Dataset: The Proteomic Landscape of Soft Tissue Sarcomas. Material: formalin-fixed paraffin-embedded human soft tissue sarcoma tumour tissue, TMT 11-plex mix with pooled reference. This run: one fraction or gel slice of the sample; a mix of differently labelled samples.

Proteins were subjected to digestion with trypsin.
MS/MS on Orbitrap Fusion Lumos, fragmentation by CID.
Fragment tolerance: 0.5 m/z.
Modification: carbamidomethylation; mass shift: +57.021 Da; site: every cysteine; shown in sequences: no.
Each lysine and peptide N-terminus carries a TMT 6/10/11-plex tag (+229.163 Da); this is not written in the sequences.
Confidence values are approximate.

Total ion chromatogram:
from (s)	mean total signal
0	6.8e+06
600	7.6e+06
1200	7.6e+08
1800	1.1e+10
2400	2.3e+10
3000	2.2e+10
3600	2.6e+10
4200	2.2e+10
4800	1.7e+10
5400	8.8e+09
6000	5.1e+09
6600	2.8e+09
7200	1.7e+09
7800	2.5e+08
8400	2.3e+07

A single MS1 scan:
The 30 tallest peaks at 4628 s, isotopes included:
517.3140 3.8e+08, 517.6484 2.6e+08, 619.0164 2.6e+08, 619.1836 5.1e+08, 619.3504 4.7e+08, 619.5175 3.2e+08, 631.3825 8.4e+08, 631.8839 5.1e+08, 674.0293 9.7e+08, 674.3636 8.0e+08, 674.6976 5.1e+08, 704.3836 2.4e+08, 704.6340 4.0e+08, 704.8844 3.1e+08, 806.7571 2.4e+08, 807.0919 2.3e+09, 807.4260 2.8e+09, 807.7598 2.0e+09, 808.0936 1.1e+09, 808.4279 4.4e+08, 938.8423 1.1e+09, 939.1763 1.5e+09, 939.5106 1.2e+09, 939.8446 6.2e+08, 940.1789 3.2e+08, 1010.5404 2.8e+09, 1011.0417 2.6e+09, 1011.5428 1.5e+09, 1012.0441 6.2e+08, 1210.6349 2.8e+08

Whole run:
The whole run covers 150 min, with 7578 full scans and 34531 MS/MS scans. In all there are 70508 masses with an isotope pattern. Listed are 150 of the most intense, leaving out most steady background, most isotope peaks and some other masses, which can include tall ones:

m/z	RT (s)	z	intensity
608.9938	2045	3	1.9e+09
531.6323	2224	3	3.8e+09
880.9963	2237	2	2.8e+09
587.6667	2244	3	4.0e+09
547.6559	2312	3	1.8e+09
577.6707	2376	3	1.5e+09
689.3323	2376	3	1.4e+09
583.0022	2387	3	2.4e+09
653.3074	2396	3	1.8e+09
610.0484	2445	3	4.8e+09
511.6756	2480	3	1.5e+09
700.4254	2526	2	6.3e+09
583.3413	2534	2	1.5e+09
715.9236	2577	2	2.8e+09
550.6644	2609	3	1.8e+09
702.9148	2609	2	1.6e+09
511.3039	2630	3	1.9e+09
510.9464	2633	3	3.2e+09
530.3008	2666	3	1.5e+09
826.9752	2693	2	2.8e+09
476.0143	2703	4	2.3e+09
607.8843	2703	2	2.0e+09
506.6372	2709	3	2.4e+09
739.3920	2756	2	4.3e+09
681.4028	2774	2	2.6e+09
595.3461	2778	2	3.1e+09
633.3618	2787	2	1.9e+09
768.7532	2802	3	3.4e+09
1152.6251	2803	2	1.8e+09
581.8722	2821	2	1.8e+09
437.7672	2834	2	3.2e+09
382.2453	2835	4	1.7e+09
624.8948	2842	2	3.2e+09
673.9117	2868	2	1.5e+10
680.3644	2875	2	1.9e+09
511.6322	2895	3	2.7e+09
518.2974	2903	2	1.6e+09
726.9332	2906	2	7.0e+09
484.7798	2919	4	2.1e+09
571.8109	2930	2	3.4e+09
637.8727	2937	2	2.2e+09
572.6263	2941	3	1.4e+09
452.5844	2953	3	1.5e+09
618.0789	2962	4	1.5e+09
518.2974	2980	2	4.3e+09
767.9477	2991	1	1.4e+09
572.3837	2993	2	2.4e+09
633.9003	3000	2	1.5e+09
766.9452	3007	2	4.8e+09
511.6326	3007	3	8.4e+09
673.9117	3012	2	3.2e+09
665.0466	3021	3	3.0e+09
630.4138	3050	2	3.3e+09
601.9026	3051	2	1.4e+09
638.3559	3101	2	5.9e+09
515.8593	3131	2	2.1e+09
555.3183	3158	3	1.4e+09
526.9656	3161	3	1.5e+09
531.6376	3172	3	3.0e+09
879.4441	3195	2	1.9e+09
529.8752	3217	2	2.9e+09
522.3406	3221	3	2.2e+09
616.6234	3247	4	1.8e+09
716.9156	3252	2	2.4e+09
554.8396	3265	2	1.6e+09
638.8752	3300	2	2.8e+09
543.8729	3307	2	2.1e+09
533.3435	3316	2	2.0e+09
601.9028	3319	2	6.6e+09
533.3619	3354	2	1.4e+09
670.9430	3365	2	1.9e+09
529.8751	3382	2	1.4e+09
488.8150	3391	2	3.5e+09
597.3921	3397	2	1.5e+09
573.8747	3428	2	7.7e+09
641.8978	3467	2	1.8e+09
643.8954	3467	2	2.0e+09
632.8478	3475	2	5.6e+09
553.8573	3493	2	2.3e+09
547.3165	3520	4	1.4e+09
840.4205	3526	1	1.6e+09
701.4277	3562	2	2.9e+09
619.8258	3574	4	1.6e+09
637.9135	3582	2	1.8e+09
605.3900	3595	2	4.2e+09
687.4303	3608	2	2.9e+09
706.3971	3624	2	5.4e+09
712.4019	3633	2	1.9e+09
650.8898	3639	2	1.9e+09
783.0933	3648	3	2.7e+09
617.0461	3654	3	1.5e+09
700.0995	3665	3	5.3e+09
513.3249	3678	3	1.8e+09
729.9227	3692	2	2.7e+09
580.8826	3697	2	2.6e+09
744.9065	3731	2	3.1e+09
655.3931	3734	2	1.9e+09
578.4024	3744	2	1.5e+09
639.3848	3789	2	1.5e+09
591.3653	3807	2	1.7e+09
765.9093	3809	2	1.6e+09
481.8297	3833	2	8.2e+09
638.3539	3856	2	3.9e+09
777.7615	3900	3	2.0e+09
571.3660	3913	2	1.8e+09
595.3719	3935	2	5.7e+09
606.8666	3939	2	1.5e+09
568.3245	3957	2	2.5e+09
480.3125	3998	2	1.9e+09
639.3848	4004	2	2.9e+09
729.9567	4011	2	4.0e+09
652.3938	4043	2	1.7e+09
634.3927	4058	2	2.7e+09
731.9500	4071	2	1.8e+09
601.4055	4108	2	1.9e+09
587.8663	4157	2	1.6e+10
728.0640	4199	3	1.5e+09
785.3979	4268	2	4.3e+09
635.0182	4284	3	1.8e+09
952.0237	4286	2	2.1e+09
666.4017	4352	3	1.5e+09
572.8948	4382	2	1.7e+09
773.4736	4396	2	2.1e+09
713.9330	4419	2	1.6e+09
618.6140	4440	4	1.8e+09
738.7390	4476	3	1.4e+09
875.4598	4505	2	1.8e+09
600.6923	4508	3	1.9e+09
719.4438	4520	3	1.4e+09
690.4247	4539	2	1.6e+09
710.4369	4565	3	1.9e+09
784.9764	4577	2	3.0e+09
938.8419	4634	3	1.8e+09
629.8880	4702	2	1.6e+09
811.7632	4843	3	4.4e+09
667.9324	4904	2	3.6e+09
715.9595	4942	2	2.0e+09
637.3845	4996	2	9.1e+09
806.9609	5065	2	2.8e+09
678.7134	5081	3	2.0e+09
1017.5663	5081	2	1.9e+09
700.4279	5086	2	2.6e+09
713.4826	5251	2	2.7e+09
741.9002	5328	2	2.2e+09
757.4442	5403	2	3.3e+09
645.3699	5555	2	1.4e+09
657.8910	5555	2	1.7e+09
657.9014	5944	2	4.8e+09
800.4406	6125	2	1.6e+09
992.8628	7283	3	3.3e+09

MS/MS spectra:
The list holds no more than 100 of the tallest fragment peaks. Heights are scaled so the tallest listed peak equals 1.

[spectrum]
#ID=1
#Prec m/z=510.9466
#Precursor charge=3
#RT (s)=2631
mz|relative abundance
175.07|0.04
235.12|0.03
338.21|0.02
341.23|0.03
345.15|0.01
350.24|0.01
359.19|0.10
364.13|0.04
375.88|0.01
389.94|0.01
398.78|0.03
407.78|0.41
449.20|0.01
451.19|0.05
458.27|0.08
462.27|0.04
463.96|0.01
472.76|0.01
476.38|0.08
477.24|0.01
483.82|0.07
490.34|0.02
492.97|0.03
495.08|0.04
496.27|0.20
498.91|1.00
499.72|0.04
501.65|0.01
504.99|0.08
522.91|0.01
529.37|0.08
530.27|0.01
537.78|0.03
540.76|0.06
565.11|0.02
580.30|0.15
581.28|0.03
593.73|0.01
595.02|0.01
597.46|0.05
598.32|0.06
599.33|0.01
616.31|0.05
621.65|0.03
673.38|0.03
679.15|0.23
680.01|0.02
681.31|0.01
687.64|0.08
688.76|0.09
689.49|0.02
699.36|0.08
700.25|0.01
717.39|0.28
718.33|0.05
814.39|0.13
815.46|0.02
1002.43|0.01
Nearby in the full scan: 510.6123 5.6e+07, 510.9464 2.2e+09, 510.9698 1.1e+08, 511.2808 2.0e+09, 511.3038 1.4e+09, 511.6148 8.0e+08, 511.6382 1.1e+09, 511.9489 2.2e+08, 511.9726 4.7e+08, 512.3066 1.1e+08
Call: DIASTPHELYR
How sure: confident
Other contenders: none close
From: Collagen alpha-2(VI) chain (COL6A2, P12110)
Peak annotations: 175.07 y1, 359.19 y5^2+ or b5^2+, 407.78 y6^2+ or b6^2+, 451.19 y3, 476.38 b7^2+, 504.99 p-H2O^3+, 529.37 b3, 530.27 b3 iso1, 540.76 b8^2+, 580.30 y4, 581.28 y4 iso1, 597.46 b9^2+, 598.32 b4-H2O, 599.33 b4-H2O iso1, 616.31 b4, 679.15 b10^2+, 717.39 y5 or b5, 814.39 y6 or b6

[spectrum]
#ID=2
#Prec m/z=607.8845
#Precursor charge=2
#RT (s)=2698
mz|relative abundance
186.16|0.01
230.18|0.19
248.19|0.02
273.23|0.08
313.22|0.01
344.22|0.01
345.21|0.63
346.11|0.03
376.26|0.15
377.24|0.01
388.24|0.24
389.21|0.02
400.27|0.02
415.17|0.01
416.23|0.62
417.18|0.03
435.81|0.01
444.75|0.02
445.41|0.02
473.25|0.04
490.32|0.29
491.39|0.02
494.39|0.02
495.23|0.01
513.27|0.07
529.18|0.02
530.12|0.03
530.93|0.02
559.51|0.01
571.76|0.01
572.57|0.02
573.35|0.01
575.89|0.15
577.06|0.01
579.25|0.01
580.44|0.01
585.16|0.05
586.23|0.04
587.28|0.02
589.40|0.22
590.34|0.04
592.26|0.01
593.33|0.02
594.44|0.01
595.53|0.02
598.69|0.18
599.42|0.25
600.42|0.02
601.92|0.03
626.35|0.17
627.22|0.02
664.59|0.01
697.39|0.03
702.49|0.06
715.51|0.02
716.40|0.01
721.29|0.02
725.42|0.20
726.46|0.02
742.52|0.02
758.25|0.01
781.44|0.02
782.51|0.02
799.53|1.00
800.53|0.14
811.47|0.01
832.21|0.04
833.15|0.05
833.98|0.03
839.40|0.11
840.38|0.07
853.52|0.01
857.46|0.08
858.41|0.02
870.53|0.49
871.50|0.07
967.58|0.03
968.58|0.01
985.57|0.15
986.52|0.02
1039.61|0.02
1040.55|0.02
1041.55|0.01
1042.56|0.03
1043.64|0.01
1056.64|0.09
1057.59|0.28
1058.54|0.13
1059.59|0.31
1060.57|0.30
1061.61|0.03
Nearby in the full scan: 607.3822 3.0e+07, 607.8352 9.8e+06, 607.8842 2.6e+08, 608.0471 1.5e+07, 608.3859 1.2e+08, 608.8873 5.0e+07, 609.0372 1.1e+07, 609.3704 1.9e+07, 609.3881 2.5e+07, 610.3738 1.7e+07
Call: DAPIVNK
How sure: confident
Other contenders: none close
From: Fibronectin (FN1, P02751)
Peak annotations: 345.21 b1, 376.26 y1, 377.24 y1 iso1, 388.24 a2, 416.23 b2, 417.18 b2 iso1, 473.25 y2-NH3, 490.32 y2, 491.39 y2 iso1, 513.27 b3, 589.40 y3, 590.34 y3 iso1, 598.69 p-H2O^2+, 626.35 b4, 627.22 b4 iso1, 702.49 y4, 725.42 b5, 726.46 b5 iso1, 782.51 y5-NH3, 799.53 y5, 800.53 y5 iso1, 839.40 b6, 840.38 b6 iso1, 870.53 y6, 871.50 y6 iso1

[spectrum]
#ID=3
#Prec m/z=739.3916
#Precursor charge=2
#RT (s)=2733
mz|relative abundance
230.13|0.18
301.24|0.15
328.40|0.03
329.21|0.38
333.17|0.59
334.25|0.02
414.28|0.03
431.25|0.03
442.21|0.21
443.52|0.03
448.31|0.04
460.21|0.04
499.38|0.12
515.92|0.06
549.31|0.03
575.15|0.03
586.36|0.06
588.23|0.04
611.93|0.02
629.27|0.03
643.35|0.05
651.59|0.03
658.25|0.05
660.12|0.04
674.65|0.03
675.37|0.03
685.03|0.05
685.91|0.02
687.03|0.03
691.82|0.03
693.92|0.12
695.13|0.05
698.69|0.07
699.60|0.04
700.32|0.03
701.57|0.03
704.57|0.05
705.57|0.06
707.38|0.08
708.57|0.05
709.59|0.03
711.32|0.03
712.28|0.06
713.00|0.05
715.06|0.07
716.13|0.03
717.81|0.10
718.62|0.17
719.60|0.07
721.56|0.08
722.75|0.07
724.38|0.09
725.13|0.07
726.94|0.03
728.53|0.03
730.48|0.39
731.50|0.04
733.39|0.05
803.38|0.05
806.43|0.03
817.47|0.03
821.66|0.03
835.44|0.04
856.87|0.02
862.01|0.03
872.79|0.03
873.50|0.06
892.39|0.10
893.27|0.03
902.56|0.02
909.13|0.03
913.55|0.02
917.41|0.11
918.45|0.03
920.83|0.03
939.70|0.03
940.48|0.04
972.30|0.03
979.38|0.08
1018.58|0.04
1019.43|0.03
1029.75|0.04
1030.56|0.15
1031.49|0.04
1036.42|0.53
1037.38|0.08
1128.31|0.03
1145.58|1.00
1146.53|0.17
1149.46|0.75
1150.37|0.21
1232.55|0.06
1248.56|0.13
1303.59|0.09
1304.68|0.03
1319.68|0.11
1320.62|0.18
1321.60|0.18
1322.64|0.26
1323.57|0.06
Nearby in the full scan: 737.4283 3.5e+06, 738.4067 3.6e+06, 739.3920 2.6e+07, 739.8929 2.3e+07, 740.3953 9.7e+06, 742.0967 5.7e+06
Call: VIGSGCNLDSAR
How sure: confident
Other contenders: none close
From: L-lactate dehydrogenase B chain (LDHB, P07195) (or a close relative)
Peak annotations: 301.24 a1, 329.21 b1, 333.17 y3, 414.28 a2, 431.25 y4-NH3, 442.21 b2, 448.31 y4, 499.38 b3, 586.36 b4, 643.35 b5, 658.25 y6-NH3, 675.37 y6, 730.48 p-H2O^2+, 803.38 b6, 835.44 y7, 892.39 y8, 893.27 y8 iso1, 917.41 b7, 918.45 b7 iso1, 979.38 y9, 1030.56 b8, 1031.49 b8 iso1, 1036.42 y10, 1037.38 y10 iso1, 1145.58 b9, 1146.53 b9 iso1, 1149.46 y11, 1150.37 y11 iso1, 1232.55 b10, 1303.59 b11, 1304.68 b11 iso1

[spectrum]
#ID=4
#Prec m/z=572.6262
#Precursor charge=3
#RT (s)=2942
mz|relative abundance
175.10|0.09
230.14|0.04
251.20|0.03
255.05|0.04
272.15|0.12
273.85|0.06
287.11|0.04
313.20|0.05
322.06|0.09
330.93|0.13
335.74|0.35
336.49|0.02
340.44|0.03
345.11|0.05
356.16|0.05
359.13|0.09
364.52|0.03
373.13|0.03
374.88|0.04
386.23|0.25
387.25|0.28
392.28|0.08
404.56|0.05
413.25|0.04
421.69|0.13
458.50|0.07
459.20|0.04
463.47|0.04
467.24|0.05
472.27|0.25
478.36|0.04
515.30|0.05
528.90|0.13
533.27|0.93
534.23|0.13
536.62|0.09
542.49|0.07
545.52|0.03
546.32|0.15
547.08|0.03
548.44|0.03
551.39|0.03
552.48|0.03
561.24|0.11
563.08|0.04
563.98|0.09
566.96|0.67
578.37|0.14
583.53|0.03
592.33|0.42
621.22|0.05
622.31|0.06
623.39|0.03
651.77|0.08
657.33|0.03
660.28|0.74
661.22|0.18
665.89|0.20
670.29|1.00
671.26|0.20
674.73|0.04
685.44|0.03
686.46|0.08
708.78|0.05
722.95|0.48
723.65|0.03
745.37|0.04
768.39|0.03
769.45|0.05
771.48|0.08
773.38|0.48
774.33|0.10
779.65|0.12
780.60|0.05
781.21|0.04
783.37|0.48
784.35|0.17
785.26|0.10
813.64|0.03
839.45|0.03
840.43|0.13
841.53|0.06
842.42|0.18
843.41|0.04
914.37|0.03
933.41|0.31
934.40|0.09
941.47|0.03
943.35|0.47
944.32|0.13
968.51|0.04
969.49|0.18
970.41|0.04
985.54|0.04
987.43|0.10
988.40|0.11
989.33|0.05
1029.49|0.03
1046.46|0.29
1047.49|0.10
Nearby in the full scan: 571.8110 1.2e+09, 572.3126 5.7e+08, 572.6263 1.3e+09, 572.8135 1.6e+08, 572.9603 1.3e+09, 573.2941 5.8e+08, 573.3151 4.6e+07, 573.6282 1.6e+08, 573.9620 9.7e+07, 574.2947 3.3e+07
Call: DSNNLCLHFNPR
How sure: confident
Other contenders: none close
From: Galectin-1 (LGALS1, P09382)
Peak annotations: 175.10 y1, 272.15 y2, 335.74 y5^2+, 345.11 b1, 386.23 y3, 392.28 y6^2+, 467.24 b6^2+, 472.27 y7^2+, 528.90 y8^2+, 533.27 y4, 534.23 y4 iso1, 546.32 b3, 566.96 p-H2O^3+, 592.33 b8^2+, 660.28 b4, 661.22 b4 iso1, 665.89 b9^2+, 670.29 y5, 671.26 y5 iso1, 686.46 y11^2+, 722.95 b10^2+, 771.48 b11^2+, 773.38 b5, 774.33 b5 iso1, 783.37 y6, 784.35 y6 iso1, 933.41 b6, 934.40 b6 iso1, 943.35 y7, 944.32 y7 iso1, 1046.46 b7, 1047.49 b7 iso1

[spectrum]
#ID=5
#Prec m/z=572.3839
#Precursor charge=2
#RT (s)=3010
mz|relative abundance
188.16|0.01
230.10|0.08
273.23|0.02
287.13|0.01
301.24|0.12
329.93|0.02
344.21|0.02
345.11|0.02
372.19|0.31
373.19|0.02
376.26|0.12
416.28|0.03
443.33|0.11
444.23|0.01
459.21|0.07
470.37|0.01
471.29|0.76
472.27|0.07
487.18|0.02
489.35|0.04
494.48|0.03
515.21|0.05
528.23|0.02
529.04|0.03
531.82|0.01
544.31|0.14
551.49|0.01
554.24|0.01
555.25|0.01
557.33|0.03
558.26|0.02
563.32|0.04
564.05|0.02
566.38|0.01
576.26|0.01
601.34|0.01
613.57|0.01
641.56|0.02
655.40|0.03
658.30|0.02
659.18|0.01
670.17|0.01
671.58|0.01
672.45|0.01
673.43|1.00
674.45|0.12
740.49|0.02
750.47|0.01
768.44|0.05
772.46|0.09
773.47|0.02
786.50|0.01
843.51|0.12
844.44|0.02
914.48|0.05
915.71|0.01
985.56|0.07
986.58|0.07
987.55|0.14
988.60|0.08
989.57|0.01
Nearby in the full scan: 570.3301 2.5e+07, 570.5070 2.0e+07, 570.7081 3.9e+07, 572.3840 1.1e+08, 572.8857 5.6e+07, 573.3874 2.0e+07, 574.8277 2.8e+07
Call: AAVPSIK
How sure: confident
Other contenders: none close
From: Phosphoglycerate kinase 1 (PGK1, P00558)
Peak annotations: 273.23 a1, 301.24 b1, 344.21 a2, 372.19 b2, 373.19 b2 iso1, 376.26 y1, 443.33 a3, 471.29 b3, 489.35 y2, 563.32 p-H2O^2+, 673.43 y4, 674.45 y4 iso1, 768.44 b6, 772.46 y5, 773.47 y5 iso1, 843.51 y6, 844.44 y6 iso1

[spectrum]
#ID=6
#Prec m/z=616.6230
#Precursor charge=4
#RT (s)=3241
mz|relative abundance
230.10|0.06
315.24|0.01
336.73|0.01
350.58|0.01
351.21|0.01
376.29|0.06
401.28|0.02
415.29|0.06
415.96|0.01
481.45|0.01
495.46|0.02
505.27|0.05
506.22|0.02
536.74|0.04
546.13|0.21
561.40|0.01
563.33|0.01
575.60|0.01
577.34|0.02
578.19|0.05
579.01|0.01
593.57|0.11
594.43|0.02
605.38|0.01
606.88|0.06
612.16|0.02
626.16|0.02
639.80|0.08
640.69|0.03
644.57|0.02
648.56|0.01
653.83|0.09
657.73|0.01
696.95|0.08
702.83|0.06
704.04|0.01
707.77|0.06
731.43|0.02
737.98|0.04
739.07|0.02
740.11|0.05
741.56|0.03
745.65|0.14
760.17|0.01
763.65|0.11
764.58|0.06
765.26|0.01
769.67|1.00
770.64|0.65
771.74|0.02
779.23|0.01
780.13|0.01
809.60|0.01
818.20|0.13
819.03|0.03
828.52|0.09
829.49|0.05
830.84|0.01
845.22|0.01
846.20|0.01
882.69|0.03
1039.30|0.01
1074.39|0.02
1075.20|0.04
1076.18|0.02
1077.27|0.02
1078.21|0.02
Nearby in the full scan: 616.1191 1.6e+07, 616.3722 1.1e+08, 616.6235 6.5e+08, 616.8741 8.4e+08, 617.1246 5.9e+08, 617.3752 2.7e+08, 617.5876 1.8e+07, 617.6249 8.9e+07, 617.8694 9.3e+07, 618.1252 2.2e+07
Call: LKECCEKPLLEK
How sure: confident
Other contenders: none close
From: Albumin (ALB, P02768)
Peak annotations: 376.29 y1, 495.46 b4^2+, 505.27 y2, 506.22 y2 iso1, 546.13 b7^3+, 593.57 y6^2+, 639.80 b6^2+, 653.83 b10^3+, 737.98 y8^2+, 818.20 y9^2+, 828.52 y5, 882.69 y10^2+

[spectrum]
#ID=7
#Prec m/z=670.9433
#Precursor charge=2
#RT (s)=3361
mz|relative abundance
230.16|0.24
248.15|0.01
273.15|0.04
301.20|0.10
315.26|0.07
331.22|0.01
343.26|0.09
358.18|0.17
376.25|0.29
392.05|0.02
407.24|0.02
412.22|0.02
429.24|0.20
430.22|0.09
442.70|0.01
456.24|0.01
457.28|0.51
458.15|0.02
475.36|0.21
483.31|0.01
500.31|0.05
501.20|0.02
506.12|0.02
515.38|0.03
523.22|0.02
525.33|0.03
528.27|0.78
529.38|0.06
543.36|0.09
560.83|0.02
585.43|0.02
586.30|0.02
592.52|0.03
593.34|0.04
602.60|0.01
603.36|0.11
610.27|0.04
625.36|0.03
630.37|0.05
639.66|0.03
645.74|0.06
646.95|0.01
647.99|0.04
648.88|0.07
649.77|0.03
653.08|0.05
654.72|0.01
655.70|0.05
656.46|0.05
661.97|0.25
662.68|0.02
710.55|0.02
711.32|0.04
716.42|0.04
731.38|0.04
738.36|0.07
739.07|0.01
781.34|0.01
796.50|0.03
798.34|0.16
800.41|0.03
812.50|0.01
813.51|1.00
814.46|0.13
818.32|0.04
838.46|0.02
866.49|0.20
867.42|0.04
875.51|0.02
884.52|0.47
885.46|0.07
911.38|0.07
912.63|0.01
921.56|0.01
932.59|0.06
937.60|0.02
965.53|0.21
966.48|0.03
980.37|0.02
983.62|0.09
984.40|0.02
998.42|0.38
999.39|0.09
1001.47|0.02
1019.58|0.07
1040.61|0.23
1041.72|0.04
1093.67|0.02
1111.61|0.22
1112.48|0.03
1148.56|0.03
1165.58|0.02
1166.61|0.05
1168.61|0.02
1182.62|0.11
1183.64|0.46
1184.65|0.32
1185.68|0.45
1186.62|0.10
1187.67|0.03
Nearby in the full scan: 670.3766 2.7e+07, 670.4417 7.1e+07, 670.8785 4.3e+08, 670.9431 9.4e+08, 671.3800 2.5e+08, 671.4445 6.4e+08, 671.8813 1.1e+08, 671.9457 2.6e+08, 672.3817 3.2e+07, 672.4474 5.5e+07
Call: AGVAPLQVK
How sure: confident
Other contenders: none close
From: Filamin-A (FLNA, P21333)
Peak annotations: 273.15 a1, 301.20 b1, 358.18 b2, 376.25 y1, 407.24 y5^2+, 429.24 a3, 457.28 b3, 458.15 b3 iso1, 475.36 y2, 500.31 a4, 528.27 b4, 529.38 b4 iso1, 586.30 y3-NH3, 603.36 y3, 625.36 b5, 661.97 p-H2O^2+, 716.42 y4, 738.36 b6, 796.50 y5-NH3, 813.51 y5, 814.46 y5 iso1, 838.46 a7, 866.49 b7, 884.52 y6, 885.46 y6 iso1, 965.53 b8, 966.48 b8 iso1, 983.62 y7, 1040.61 y8, 1041.72 y8 iso1

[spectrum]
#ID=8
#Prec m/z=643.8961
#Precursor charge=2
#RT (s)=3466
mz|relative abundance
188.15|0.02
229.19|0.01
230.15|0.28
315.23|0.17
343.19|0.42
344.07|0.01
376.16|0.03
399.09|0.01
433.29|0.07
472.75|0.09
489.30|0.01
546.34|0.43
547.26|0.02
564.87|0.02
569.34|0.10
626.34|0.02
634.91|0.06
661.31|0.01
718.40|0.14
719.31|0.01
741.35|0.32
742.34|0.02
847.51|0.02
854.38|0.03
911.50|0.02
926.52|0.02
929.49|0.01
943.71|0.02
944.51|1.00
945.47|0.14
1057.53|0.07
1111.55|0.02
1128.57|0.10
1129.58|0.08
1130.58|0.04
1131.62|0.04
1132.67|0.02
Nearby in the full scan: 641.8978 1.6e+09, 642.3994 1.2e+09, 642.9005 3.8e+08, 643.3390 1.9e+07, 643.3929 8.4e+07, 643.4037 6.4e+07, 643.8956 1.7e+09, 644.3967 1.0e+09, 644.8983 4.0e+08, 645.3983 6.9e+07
Call: LPEGDLGK
How sure: confident
Other contenders: none close
From: Eukaryotic translation initiation factor 5A-1 (EIF5A, P63241) (or a close relative)
Peak annotations: 315.23 a1, 343.19 b1, 376.16 y1, 433.29 y2, 472.75 y7^2+, 546.34 y3, 547.26 y3 iso1, 569.34 b3, 626.34 b4, 634.91 p-H2O^2+, 718.40 y5, 719.31 y5 iso1, 741.35 b5, 742.34 b5 iso1, 847.51 y6, 854.38 b6, 911.50 b7, 926.52 y7-H2O, 944.51 y7, 945.47 y7 iso1

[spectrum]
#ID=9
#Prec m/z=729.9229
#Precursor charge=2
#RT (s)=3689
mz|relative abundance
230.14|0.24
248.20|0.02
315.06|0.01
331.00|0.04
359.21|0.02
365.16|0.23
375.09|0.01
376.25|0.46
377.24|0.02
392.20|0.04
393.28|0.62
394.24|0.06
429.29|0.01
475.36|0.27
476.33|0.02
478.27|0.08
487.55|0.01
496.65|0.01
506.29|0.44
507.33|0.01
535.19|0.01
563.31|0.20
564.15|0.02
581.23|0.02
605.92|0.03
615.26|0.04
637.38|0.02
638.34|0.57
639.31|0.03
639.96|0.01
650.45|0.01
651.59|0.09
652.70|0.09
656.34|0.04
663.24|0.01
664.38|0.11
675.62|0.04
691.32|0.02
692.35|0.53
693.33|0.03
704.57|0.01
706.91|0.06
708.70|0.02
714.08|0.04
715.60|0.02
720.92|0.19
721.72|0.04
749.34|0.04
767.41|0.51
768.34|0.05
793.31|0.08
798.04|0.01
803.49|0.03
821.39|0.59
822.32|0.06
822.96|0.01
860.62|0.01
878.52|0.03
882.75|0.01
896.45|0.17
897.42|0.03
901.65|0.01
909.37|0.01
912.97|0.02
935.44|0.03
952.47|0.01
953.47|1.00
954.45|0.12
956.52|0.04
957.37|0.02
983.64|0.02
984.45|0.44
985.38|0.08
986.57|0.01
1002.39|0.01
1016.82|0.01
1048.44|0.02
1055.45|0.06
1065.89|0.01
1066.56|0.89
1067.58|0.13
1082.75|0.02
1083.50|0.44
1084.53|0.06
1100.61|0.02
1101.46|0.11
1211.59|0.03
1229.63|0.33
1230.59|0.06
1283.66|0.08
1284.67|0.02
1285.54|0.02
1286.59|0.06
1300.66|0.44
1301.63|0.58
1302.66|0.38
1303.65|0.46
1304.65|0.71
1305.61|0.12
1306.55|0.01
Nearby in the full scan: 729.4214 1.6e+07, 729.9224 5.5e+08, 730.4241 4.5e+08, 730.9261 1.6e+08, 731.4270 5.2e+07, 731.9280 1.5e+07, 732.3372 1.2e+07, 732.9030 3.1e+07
Call: YLGEEYVK
How sure: confident
Other contenders: none close
From: Serotransferrin (TF, P02787)
Peak annotations: 359.21 y1-NH3, 365.16 a1, 376.25 y1, 377.24 y1 iso1, 393.28 b1, 394.24 b1 iso1, 475.36 y2, 476.33 y2 iso1, 478.27 a2, 506.29 b2, 507.33 b2 iso1, 563.31 b3, 564.15 b3 iso1, 638.34 y3, 639.31 y3 iso1, 664.38 a4, 692.35 b4, 693.33 b4 iso1, 720.92 p-H2O^2+, 749.34 y4-H2O, 767.41 y4, 768.34 y4 iso1, 803.49 b5-H2O, 821.39 b5, 822.32 b5 iso1, 878.52 y5-H2O, 896.45 y5, 897.42 y5 iso1, 935.44 y6-H2O, 953.47 y6, 954.45 y6 iso1, 956.52 a6, 984.45 b6, 985.38 b6 iso1, 1066.56 y7, 1067.58 y7 iso1, 1083.50 b7, 1084.53 b7 iso1

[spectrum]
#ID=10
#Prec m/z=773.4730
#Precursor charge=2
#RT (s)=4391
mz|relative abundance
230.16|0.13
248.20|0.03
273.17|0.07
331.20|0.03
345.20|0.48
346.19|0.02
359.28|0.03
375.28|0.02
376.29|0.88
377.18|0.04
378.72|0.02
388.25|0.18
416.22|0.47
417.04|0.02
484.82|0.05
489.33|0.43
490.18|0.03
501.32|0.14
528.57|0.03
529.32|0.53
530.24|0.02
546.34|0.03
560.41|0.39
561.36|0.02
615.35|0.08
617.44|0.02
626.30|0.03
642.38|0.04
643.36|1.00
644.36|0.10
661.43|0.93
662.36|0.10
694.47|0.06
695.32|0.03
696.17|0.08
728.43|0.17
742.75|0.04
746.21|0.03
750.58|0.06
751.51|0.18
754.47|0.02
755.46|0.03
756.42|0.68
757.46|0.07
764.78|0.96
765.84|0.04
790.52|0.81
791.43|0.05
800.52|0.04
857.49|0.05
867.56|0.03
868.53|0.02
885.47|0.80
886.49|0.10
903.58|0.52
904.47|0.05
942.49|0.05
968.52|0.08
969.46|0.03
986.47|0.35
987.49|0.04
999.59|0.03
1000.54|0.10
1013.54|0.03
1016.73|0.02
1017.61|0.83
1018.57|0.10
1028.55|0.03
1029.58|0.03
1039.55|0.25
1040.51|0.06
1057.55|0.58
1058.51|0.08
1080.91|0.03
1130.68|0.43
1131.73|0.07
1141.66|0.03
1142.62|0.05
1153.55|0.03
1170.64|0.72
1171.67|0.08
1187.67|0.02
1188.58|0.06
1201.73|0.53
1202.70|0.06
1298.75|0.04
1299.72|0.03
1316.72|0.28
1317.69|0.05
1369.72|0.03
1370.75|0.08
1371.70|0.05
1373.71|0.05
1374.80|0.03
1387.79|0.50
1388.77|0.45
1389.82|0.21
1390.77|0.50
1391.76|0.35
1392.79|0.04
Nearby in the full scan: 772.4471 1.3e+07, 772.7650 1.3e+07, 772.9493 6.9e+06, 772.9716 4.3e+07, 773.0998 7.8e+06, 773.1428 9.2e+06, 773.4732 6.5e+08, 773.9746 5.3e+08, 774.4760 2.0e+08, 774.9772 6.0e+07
Call: DALNIETAIK
How sure: confident
Other contenders: none close
From: Annexin A2 (ANXA2, P07355) (or a close relative)
Peak annotations: 345.20 b1, 359.28 y1-NH3, 376.29 y1, 377.18 y1 iso1, 388.25 a2, 416.22 b2, 417.04 b2 iso1, 489.33 y2, 490.18 y2 iso1, 501.32 a3, 529.32 b3, 530.24 b3 iso1, 560.41 y3, 561.36 y3 iso1, 615.35 a4, 626.30 b4-NH3, 643.36 b4, 661.43 y4, 662.36 y4 iso1, 728.43 a5, 756.42 b5, 757.46 b5 iso1, 764.78 p-H2O^2+, 790.52 y5, 791.43 y5 iso1, 857.49 a6, 867.56 b6-H2O, 885.47 b6, 903.58 y6, 904.47 y6 iso1, 968.52 b7-H2O, 986.47 b7, 987.49 b7 iso1, 999.59 y7-H2O, 1000.54 y7-NH3, 1017.61 y7, 1018.57 y7 iso1, 1039.55 b8-H2O, 1057.55 b8, 1058.51 b8 iso1, 1130.68 y8, 1131.73 y8 iso1, 1142.62 a9, 1153.55 b9-NH3, 1170.64 b9, 1171.67 b9 iso1, 1201.73 y9, 1202.70 y9 iso1

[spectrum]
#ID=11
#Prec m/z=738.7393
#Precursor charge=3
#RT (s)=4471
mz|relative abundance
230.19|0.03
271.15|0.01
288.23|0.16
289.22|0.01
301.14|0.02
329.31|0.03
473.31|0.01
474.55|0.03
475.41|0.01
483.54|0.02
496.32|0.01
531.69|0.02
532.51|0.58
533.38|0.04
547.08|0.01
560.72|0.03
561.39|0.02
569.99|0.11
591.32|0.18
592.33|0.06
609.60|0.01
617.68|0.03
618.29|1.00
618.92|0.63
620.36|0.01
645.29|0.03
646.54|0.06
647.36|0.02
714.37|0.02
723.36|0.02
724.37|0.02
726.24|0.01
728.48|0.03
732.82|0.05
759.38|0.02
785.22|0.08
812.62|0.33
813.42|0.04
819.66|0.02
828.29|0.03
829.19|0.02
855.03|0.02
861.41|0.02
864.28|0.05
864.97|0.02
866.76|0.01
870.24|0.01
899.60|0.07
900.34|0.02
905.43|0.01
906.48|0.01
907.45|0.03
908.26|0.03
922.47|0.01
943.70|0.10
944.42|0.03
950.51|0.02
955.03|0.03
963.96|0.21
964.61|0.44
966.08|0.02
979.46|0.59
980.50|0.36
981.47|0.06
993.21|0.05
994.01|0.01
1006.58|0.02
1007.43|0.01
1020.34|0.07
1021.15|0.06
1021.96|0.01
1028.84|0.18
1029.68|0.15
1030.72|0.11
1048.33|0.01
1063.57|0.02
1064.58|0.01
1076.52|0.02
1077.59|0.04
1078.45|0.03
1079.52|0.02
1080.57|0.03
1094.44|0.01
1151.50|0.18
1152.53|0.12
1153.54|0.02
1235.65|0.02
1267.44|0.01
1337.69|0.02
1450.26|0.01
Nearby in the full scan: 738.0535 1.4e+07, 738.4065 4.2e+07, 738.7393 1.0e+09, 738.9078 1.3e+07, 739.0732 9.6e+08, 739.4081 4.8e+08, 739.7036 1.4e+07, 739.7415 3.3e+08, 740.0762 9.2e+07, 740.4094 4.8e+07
Call: VFDKDGN(deam)GYISAAELR
How sure: confident
Other contenders: none close
From: Calmodulin-1 (CALM1, P0DP23)
Peak annotations: 288.23 y2, 301.14 a1, 329.31 b1, 532.51 b5^2+, 560.72 b6^2+, 591.32 b3, 592.33 b3 iso1, 618.29 b7^2+, 728.48 b9^2+, 812.62 y13^2+, 855.03 b12-H2O^2+, 899.60 b13^2+, 922.47 y8, 943.70 y15^2+, 955.03 b14-H2O^2+, 963.96 b14^2+, 979.46 y9, 980.50 y9 iso1, 1063.57 b5, 1064.58 b5 iso1, 1151.50 y11, 1152.53 y11 iso1

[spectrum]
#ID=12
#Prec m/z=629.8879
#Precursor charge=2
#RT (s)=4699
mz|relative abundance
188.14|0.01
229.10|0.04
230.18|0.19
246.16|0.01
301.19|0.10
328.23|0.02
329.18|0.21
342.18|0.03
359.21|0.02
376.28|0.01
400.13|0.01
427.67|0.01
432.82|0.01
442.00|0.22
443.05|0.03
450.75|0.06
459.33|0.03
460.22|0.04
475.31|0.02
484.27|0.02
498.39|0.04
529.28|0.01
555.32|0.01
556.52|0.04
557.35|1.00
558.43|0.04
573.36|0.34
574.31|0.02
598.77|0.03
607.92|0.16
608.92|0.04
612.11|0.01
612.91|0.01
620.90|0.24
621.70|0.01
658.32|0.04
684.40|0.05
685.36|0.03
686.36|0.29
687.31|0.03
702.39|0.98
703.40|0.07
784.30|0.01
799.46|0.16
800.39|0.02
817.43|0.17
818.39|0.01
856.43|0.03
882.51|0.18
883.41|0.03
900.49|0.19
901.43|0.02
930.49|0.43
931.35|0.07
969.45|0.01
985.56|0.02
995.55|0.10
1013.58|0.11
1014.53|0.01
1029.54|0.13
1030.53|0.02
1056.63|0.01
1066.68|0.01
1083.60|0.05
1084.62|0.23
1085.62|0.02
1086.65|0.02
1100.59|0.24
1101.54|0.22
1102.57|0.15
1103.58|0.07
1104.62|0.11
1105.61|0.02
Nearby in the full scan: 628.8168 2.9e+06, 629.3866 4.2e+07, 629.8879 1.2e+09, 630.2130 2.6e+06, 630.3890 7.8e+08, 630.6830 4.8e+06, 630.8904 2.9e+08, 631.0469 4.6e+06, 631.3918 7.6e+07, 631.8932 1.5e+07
Call: VLDELTLAR
How sure: confident
Other contenders: none close
From: Keratin, type I cytoskeletal 14 (KRT14, P02533) (or a close relative), a common contaminant
Peak annotations: 229.10 y2-NH3, 246.16 y2, 301.19 a1, 329.18 b1, 342.18 y3-NH3, 359.21 y3, 460.22 y4, 557.35 b3, 558.43 b3 iso1, 573.36 y5, 574.31 y5 iso1, 620.90 p-H2O^2+, 658.32 a4, 684.40 y6-H2O, 686.36 b4, 687.31 b4 iso1, 702.39 y6, 703.40 y6 iso1, 799.46 b5, 817.43 y7, 818.39 y7 iso1, 882.51 b6-H2O, 883.41 b6-H2O iso1, 900.49 b6, 901.43 b6 iso1, 930.49 y8, 931.35 y8 iso1, 995.55 b7-H2O, 1013.58 b7, 1014.53 b7 iso1, 1084.62 b8, 1085.62 b8 iso1

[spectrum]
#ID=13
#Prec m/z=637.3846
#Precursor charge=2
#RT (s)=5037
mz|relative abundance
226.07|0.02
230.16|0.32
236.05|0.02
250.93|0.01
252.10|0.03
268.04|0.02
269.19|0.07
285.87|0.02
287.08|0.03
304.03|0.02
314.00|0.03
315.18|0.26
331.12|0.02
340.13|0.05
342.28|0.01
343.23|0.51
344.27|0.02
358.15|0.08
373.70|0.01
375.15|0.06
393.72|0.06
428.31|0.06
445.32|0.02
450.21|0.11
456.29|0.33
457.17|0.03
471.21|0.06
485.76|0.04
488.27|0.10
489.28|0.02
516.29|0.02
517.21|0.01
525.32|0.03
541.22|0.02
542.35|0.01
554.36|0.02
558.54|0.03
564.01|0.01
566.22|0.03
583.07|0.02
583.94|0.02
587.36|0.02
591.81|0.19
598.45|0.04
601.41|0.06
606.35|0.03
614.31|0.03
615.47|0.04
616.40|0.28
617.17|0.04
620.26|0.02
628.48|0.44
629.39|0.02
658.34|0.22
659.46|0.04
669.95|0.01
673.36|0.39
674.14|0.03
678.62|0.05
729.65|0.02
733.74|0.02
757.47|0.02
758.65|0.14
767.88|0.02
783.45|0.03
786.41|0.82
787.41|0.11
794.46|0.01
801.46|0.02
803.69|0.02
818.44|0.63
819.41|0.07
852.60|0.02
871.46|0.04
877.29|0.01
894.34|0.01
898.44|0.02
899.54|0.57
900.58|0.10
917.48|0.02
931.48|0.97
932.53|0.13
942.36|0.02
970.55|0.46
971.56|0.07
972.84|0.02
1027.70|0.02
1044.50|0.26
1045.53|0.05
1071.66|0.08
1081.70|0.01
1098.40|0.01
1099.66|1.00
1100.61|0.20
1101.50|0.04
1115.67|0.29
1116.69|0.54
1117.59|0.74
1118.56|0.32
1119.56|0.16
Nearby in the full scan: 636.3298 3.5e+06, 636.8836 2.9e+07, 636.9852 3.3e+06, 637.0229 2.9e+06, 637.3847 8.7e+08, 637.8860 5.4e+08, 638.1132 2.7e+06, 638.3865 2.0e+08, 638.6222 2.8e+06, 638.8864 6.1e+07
Call: LLCGLLAER
How sure: confident
Other contenders: none close
From: Macrophage migration inhibitory factor (MIF, P14174)
Peak annotations: 287.08 y2-NH3, 315.18 a1, 343.23 b1, 358.15 y3-NH3, 375.15 y3, 428.31 a2, 456.29 b2, 457.17 b2 iso1, 471.21 y4-NH3, 488.27 y4, 489.28 y4 iso1, 598.45 b3-H2O, 601.41 y5, 616.40 b3, 628.48 p-H2O^2+, 658.34 y6, 659.46 y6 iso1, 673.36 b4, 786.41 b5, 787.41 b5 iso1, 818.44 y7, 819.41 y7 iso1, 899.54 b6, 900.58 b6 iso1, 931.48 y8, 932.53 y8 iso1, 970.55 b7, 971.56 b7 iso1, 1071.66 a8, 1099.66 b8, 1100.61 b8 iso1

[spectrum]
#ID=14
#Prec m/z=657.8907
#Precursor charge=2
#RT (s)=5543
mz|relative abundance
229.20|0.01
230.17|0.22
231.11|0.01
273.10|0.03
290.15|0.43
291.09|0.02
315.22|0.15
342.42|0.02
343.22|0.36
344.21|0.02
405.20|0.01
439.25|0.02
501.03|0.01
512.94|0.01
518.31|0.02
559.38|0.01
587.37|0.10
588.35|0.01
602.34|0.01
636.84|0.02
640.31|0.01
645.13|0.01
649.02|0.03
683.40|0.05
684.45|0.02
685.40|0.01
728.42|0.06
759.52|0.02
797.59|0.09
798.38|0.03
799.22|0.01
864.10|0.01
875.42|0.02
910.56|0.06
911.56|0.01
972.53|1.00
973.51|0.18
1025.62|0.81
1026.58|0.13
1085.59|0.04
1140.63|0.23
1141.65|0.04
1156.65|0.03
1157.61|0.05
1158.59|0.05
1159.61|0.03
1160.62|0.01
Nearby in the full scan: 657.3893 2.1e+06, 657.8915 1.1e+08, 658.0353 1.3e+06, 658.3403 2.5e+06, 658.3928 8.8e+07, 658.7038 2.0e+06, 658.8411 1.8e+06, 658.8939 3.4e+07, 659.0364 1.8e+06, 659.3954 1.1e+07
Call: LPFPIIDDR
How sure: confident
Other contenders: none close
From: Peroxiredoxin-6 (PRDX6, P30041)
Peak annotations: 273.10 y2-NH3, 290.15 y2, 315.22 a1, 343.22 b1, 405.20 y3, 587.37 b3, 588.35 b3 iso1, 649.02 p-H2O^2+, 684.45 b4, 728.42 y6, 797.59 b5, 910.56 b6, 911.56 b6 iso1, 972.53 y8, 973.51 y8 iso1, 1025.62 b7, 1026.58 b7 iso1, 1140.63 b8, 1141.65 b8 iso1

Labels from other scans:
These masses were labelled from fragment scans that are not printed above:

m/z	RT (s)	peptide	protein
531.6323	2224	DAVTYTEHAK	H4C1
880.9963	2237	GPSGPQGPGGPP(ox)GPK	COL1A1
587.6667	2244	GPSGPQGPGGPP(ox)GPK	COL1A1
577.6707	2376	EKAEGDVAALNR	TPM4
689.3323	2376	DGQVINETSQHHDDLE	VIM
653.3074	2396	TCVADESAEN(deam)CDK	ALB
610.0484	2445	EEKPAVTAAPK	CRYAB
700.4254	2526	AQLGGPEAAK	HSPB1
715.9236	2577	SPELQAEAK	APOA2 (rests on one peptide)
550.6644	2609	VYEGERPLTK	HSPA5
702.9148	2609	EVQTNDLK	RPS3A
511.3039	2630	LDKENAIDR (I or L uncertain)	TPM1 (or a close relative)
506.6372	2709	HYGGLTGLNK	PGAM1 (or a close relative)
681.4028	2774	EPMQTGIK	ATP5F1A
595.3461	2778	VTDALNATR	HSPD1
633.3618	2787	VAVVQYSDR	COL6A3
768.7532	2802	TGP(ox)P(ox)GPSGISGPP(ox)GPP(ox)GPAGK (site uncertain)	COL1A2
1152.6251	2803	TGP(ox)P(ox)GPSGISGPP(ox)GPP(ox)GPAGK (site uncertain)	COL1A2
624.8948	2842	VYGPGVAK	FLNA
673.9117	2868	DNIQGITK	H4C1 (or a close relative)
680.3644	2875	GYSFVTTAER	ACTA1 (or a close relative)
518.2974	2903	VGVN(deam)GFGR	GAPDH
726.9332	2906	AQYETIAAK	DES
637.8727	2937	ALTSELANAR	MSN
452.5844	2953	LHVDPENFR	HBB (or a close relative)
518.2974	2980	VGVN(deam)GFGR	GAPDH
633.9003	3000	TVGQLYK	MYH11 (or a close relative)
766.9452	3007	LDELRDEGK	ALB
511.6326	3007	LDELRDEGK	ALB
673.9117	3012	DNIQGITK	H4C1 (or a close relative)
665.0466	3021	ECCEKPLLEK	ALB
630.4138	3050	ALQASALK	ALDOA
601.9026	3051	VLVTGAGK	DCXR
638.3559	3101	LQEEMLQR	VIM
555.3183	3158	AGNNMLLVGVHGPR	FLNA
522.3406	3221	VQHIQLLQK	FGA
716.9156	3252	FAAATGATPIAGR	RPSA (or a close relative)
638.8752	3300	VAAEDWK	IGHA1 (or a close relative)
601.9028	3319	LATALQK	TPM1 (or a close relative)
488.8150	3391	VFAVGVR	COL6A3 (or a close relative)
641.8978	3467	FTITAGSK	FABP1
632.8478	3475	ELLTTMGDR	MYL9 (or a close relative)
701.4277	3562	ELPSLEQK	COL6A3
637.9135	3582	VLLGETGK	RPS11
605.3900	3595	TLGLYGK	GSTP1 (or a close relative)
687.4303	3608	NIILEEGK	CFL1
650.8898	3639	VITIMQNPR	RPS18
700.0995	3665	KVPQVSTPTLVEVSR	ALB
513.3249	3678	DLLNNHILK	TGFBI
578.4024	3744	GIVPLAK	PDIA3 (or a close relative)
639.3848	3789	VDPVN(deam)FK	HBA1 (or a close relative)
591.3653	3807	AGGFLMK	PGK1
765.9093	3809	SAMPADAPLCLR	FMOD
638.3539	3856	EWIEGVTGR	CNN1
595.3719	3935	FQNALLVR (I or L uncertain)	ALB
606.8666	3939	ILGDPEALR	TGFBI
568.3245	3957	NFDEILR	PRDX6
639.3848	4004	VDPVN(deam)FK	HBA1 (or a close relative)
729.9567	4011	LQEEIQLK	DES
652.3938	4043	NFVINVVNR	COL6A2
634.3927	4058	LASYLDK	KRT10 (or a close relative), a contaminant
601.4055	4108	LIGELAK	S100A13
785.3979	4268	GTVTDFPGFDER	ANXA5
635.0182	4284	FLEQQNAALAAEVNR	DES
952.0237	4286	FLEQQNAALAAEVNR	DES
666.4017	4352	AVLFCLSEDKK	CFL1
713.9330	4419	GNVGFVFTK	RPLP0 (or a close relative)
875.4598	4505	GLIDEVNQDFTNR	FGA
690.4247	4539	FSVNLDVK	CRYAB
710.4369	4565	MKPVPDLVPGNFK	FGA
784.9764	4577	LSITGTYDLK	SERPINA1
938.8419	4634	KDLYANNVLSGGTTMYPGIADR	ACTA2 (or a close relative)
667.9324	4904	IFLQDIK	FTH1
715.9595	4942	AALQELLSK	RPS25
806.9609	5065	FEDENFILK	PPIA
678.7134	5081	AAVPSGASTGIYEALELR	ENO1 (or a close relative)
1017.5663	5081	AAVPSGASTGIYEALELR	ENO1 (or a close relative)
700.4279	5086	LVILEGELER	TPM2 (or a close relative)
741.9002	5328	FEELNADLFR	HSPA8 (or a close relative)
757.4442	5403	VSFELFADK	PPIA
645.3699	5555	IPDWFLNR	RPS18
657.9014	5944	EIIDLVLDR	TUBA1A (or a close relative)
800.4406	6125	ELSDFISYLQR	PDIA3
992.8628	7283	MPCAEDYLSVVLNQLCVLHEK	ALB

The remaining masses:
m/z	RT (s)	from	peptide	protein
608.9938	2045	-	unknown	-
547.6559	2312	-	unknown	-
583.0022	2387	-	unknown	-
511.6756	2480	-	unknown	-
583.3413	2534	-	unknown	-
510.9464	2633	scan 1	DIASTPHELYR	COL6A2
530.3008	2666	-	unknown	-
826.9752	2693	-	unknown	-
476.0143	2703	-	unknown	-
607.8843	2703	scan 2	DAPIVNK	FN1
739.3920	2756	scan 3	VIGSGCNLDSAR	LDHB (or a close relative)
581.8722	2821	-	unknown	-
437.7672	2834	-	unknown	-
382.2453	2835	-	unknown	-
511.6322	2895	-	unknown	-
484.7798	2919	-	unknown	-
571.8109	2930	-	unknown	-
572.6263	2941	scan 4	DSNNLCLHFNPR	LGALS1
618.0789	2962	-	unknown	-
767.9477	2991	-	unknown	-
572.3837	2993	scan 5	AAVPSIK	PGK1
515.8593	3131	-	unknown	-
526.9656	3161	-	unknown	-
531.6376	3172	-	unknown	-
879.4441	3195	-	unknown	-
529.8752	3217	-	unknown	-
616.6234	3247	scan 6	LKECCEKPLLEK	ALB
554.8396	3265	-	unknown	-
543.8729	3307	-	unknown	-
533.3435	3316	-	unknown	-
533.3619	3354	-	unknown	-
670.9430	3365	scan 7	AGVAPLQVK	FLNA
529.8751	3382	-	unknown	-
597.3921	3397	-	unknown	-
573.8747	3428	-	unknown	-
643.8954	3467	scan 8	LPEGDLGK	EIF5A (or a close relative)
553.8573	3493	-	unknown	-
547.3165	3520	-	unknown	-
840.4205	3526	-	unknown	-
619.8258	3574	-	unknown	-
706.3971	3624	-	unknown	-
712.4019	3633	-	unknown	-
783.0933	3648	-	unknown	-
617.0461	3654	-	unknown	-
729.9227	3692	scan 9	YLGEEYVK	TF
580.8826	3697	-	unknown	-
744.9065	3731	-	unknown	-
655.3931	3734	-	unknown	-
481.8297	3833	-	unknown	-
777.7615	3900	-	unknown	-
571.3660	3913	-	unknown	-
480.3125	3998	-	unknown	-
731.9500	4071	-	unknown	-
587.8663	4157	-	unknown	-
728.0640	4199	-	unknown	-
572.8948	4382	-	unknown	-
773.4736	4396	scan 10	DALNIETAIK	ANXA2 (or a close relative)
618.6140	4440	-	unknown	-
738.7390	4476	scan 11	VFDKDGN(deam)GYISAAELR	CALM1
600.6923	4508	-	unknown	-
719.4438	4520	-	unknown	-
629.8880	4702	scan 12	VLDELTLAR	KRT14 (or a close relative), a contaminant
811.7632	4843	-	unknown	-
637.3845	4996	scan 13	LLCGLLAER	MIF
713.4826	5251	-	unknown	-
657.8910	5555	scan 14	LPFPIIDDR	PRDX6

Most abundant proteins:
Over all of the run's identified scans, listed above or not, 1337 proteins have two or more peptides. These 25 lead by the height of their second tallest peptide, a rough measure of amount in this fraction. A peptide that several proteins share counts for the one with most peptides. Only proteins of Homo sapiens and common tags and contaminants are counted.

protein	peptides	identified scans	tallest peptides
Albumin (ALB, P02768)	57	219	8.4e+09 5.7e+09 5.3e+09
Desmin (DES, P17661)	20	78	7.0e+09 4.0e+09 2.1e+09
Histone H4 (H4C1, P62805)	11	25	1.5e+10 3.8e+09 8.3e+08
Glyceraldehyde-3-phosphate dehydrogenase (GAPDH, P04406)	11	85	4.3e+09 3.6e+09 1.3e+09
Collagen alpha-3(VI) chain (COL6A3, P12111)	70	167	3.5e+09 2.9e+09 1.9e+09
Peptidyl-prolyl cis-trans isomerase A (PPIA, P62937)	10	31	3.3e+09 2.8e+09 1.1e+09
Filamin-A (FLNA, P21333)	42	86	3.2e+09 1.9e+09 1.4e+09
Fibrinogen alpha chain (FGA, P02671)	17	39	2.2e+09 1.9e+09 1.8e+09
Tropomyosin alpha-1 chain (TPM1, P09493)	12	21	6.6e+09 1.9e+09 1.1e+09
Hemoglobin subunit alpha (HBA1, P69905)	7	14	2.9e+09 1.9e+09 2.5e+08
Small ribosomal subunit protein uS2 (RPSA, P08865)	11	24	2.4e+09 1.8e+09 7.3e+08
Collagen alpha-2(VI) chain (COL6A2, P12110)	16	32	3.2e+09 1.7e+09 5.3e+08
Peroxiredoxin-6 (PRDX6, P30041)	8	17	2.5e+09 1.7e+09 4.9e+08
Phosphoglycerate kinase 1 (PGK1, P00558)	10	15	2.4e+09 1.7e+09 1.0e+09
Alpha-crystallin B chain (CRYAB, P02511)	5	12	4.8e+09 1.6e+09 3.1e+08
Hemoglobin subunit beta (HBB, P68871)	12	45	2.0e+09 1.5e+09 4.7e+08
Cofilin-1 (CFL1, P23528)	9	26	2.9e+09 1.5e+09 1.2e+09
Protein disulfide-isomerase A3 (PDIA3, P30101)	15	25	1.6e+09 1.5e+09 1.7e+08
Transforming growth factor-beta-induced protein ig-h3 (TGFBI, Q15582)	13	18	1.8e+09 1.5e+09 5.6e+08
Vimentin (VIM, P08670)	34	71	5.9e+09 1.4e+09 1.0e+09
Small ribosomal subunit protein uS13 (RPS18, P62269)	4	10	1.9e+09 1.4e+09 2.2e+08
Myosin regulatory light polypeptide 9 (MYL9, P24844)	11	34	5.6e+09 1.3e+09 5.1e+08
Glutathione S-transferase P (GSTP1, P09211)	8	19	4.2e+09 1.3e+09 6.8e+08
Heterogeneous nuclear ribonucleoproteins A2/B1 (HNRNPA2B1, P22626)	9	27	1.3e+09 1.2e+09 4.3e+08
Myosin-11 (MYH11, P35749)	35	52	1.5e+09 1.1e+09 8.7e+08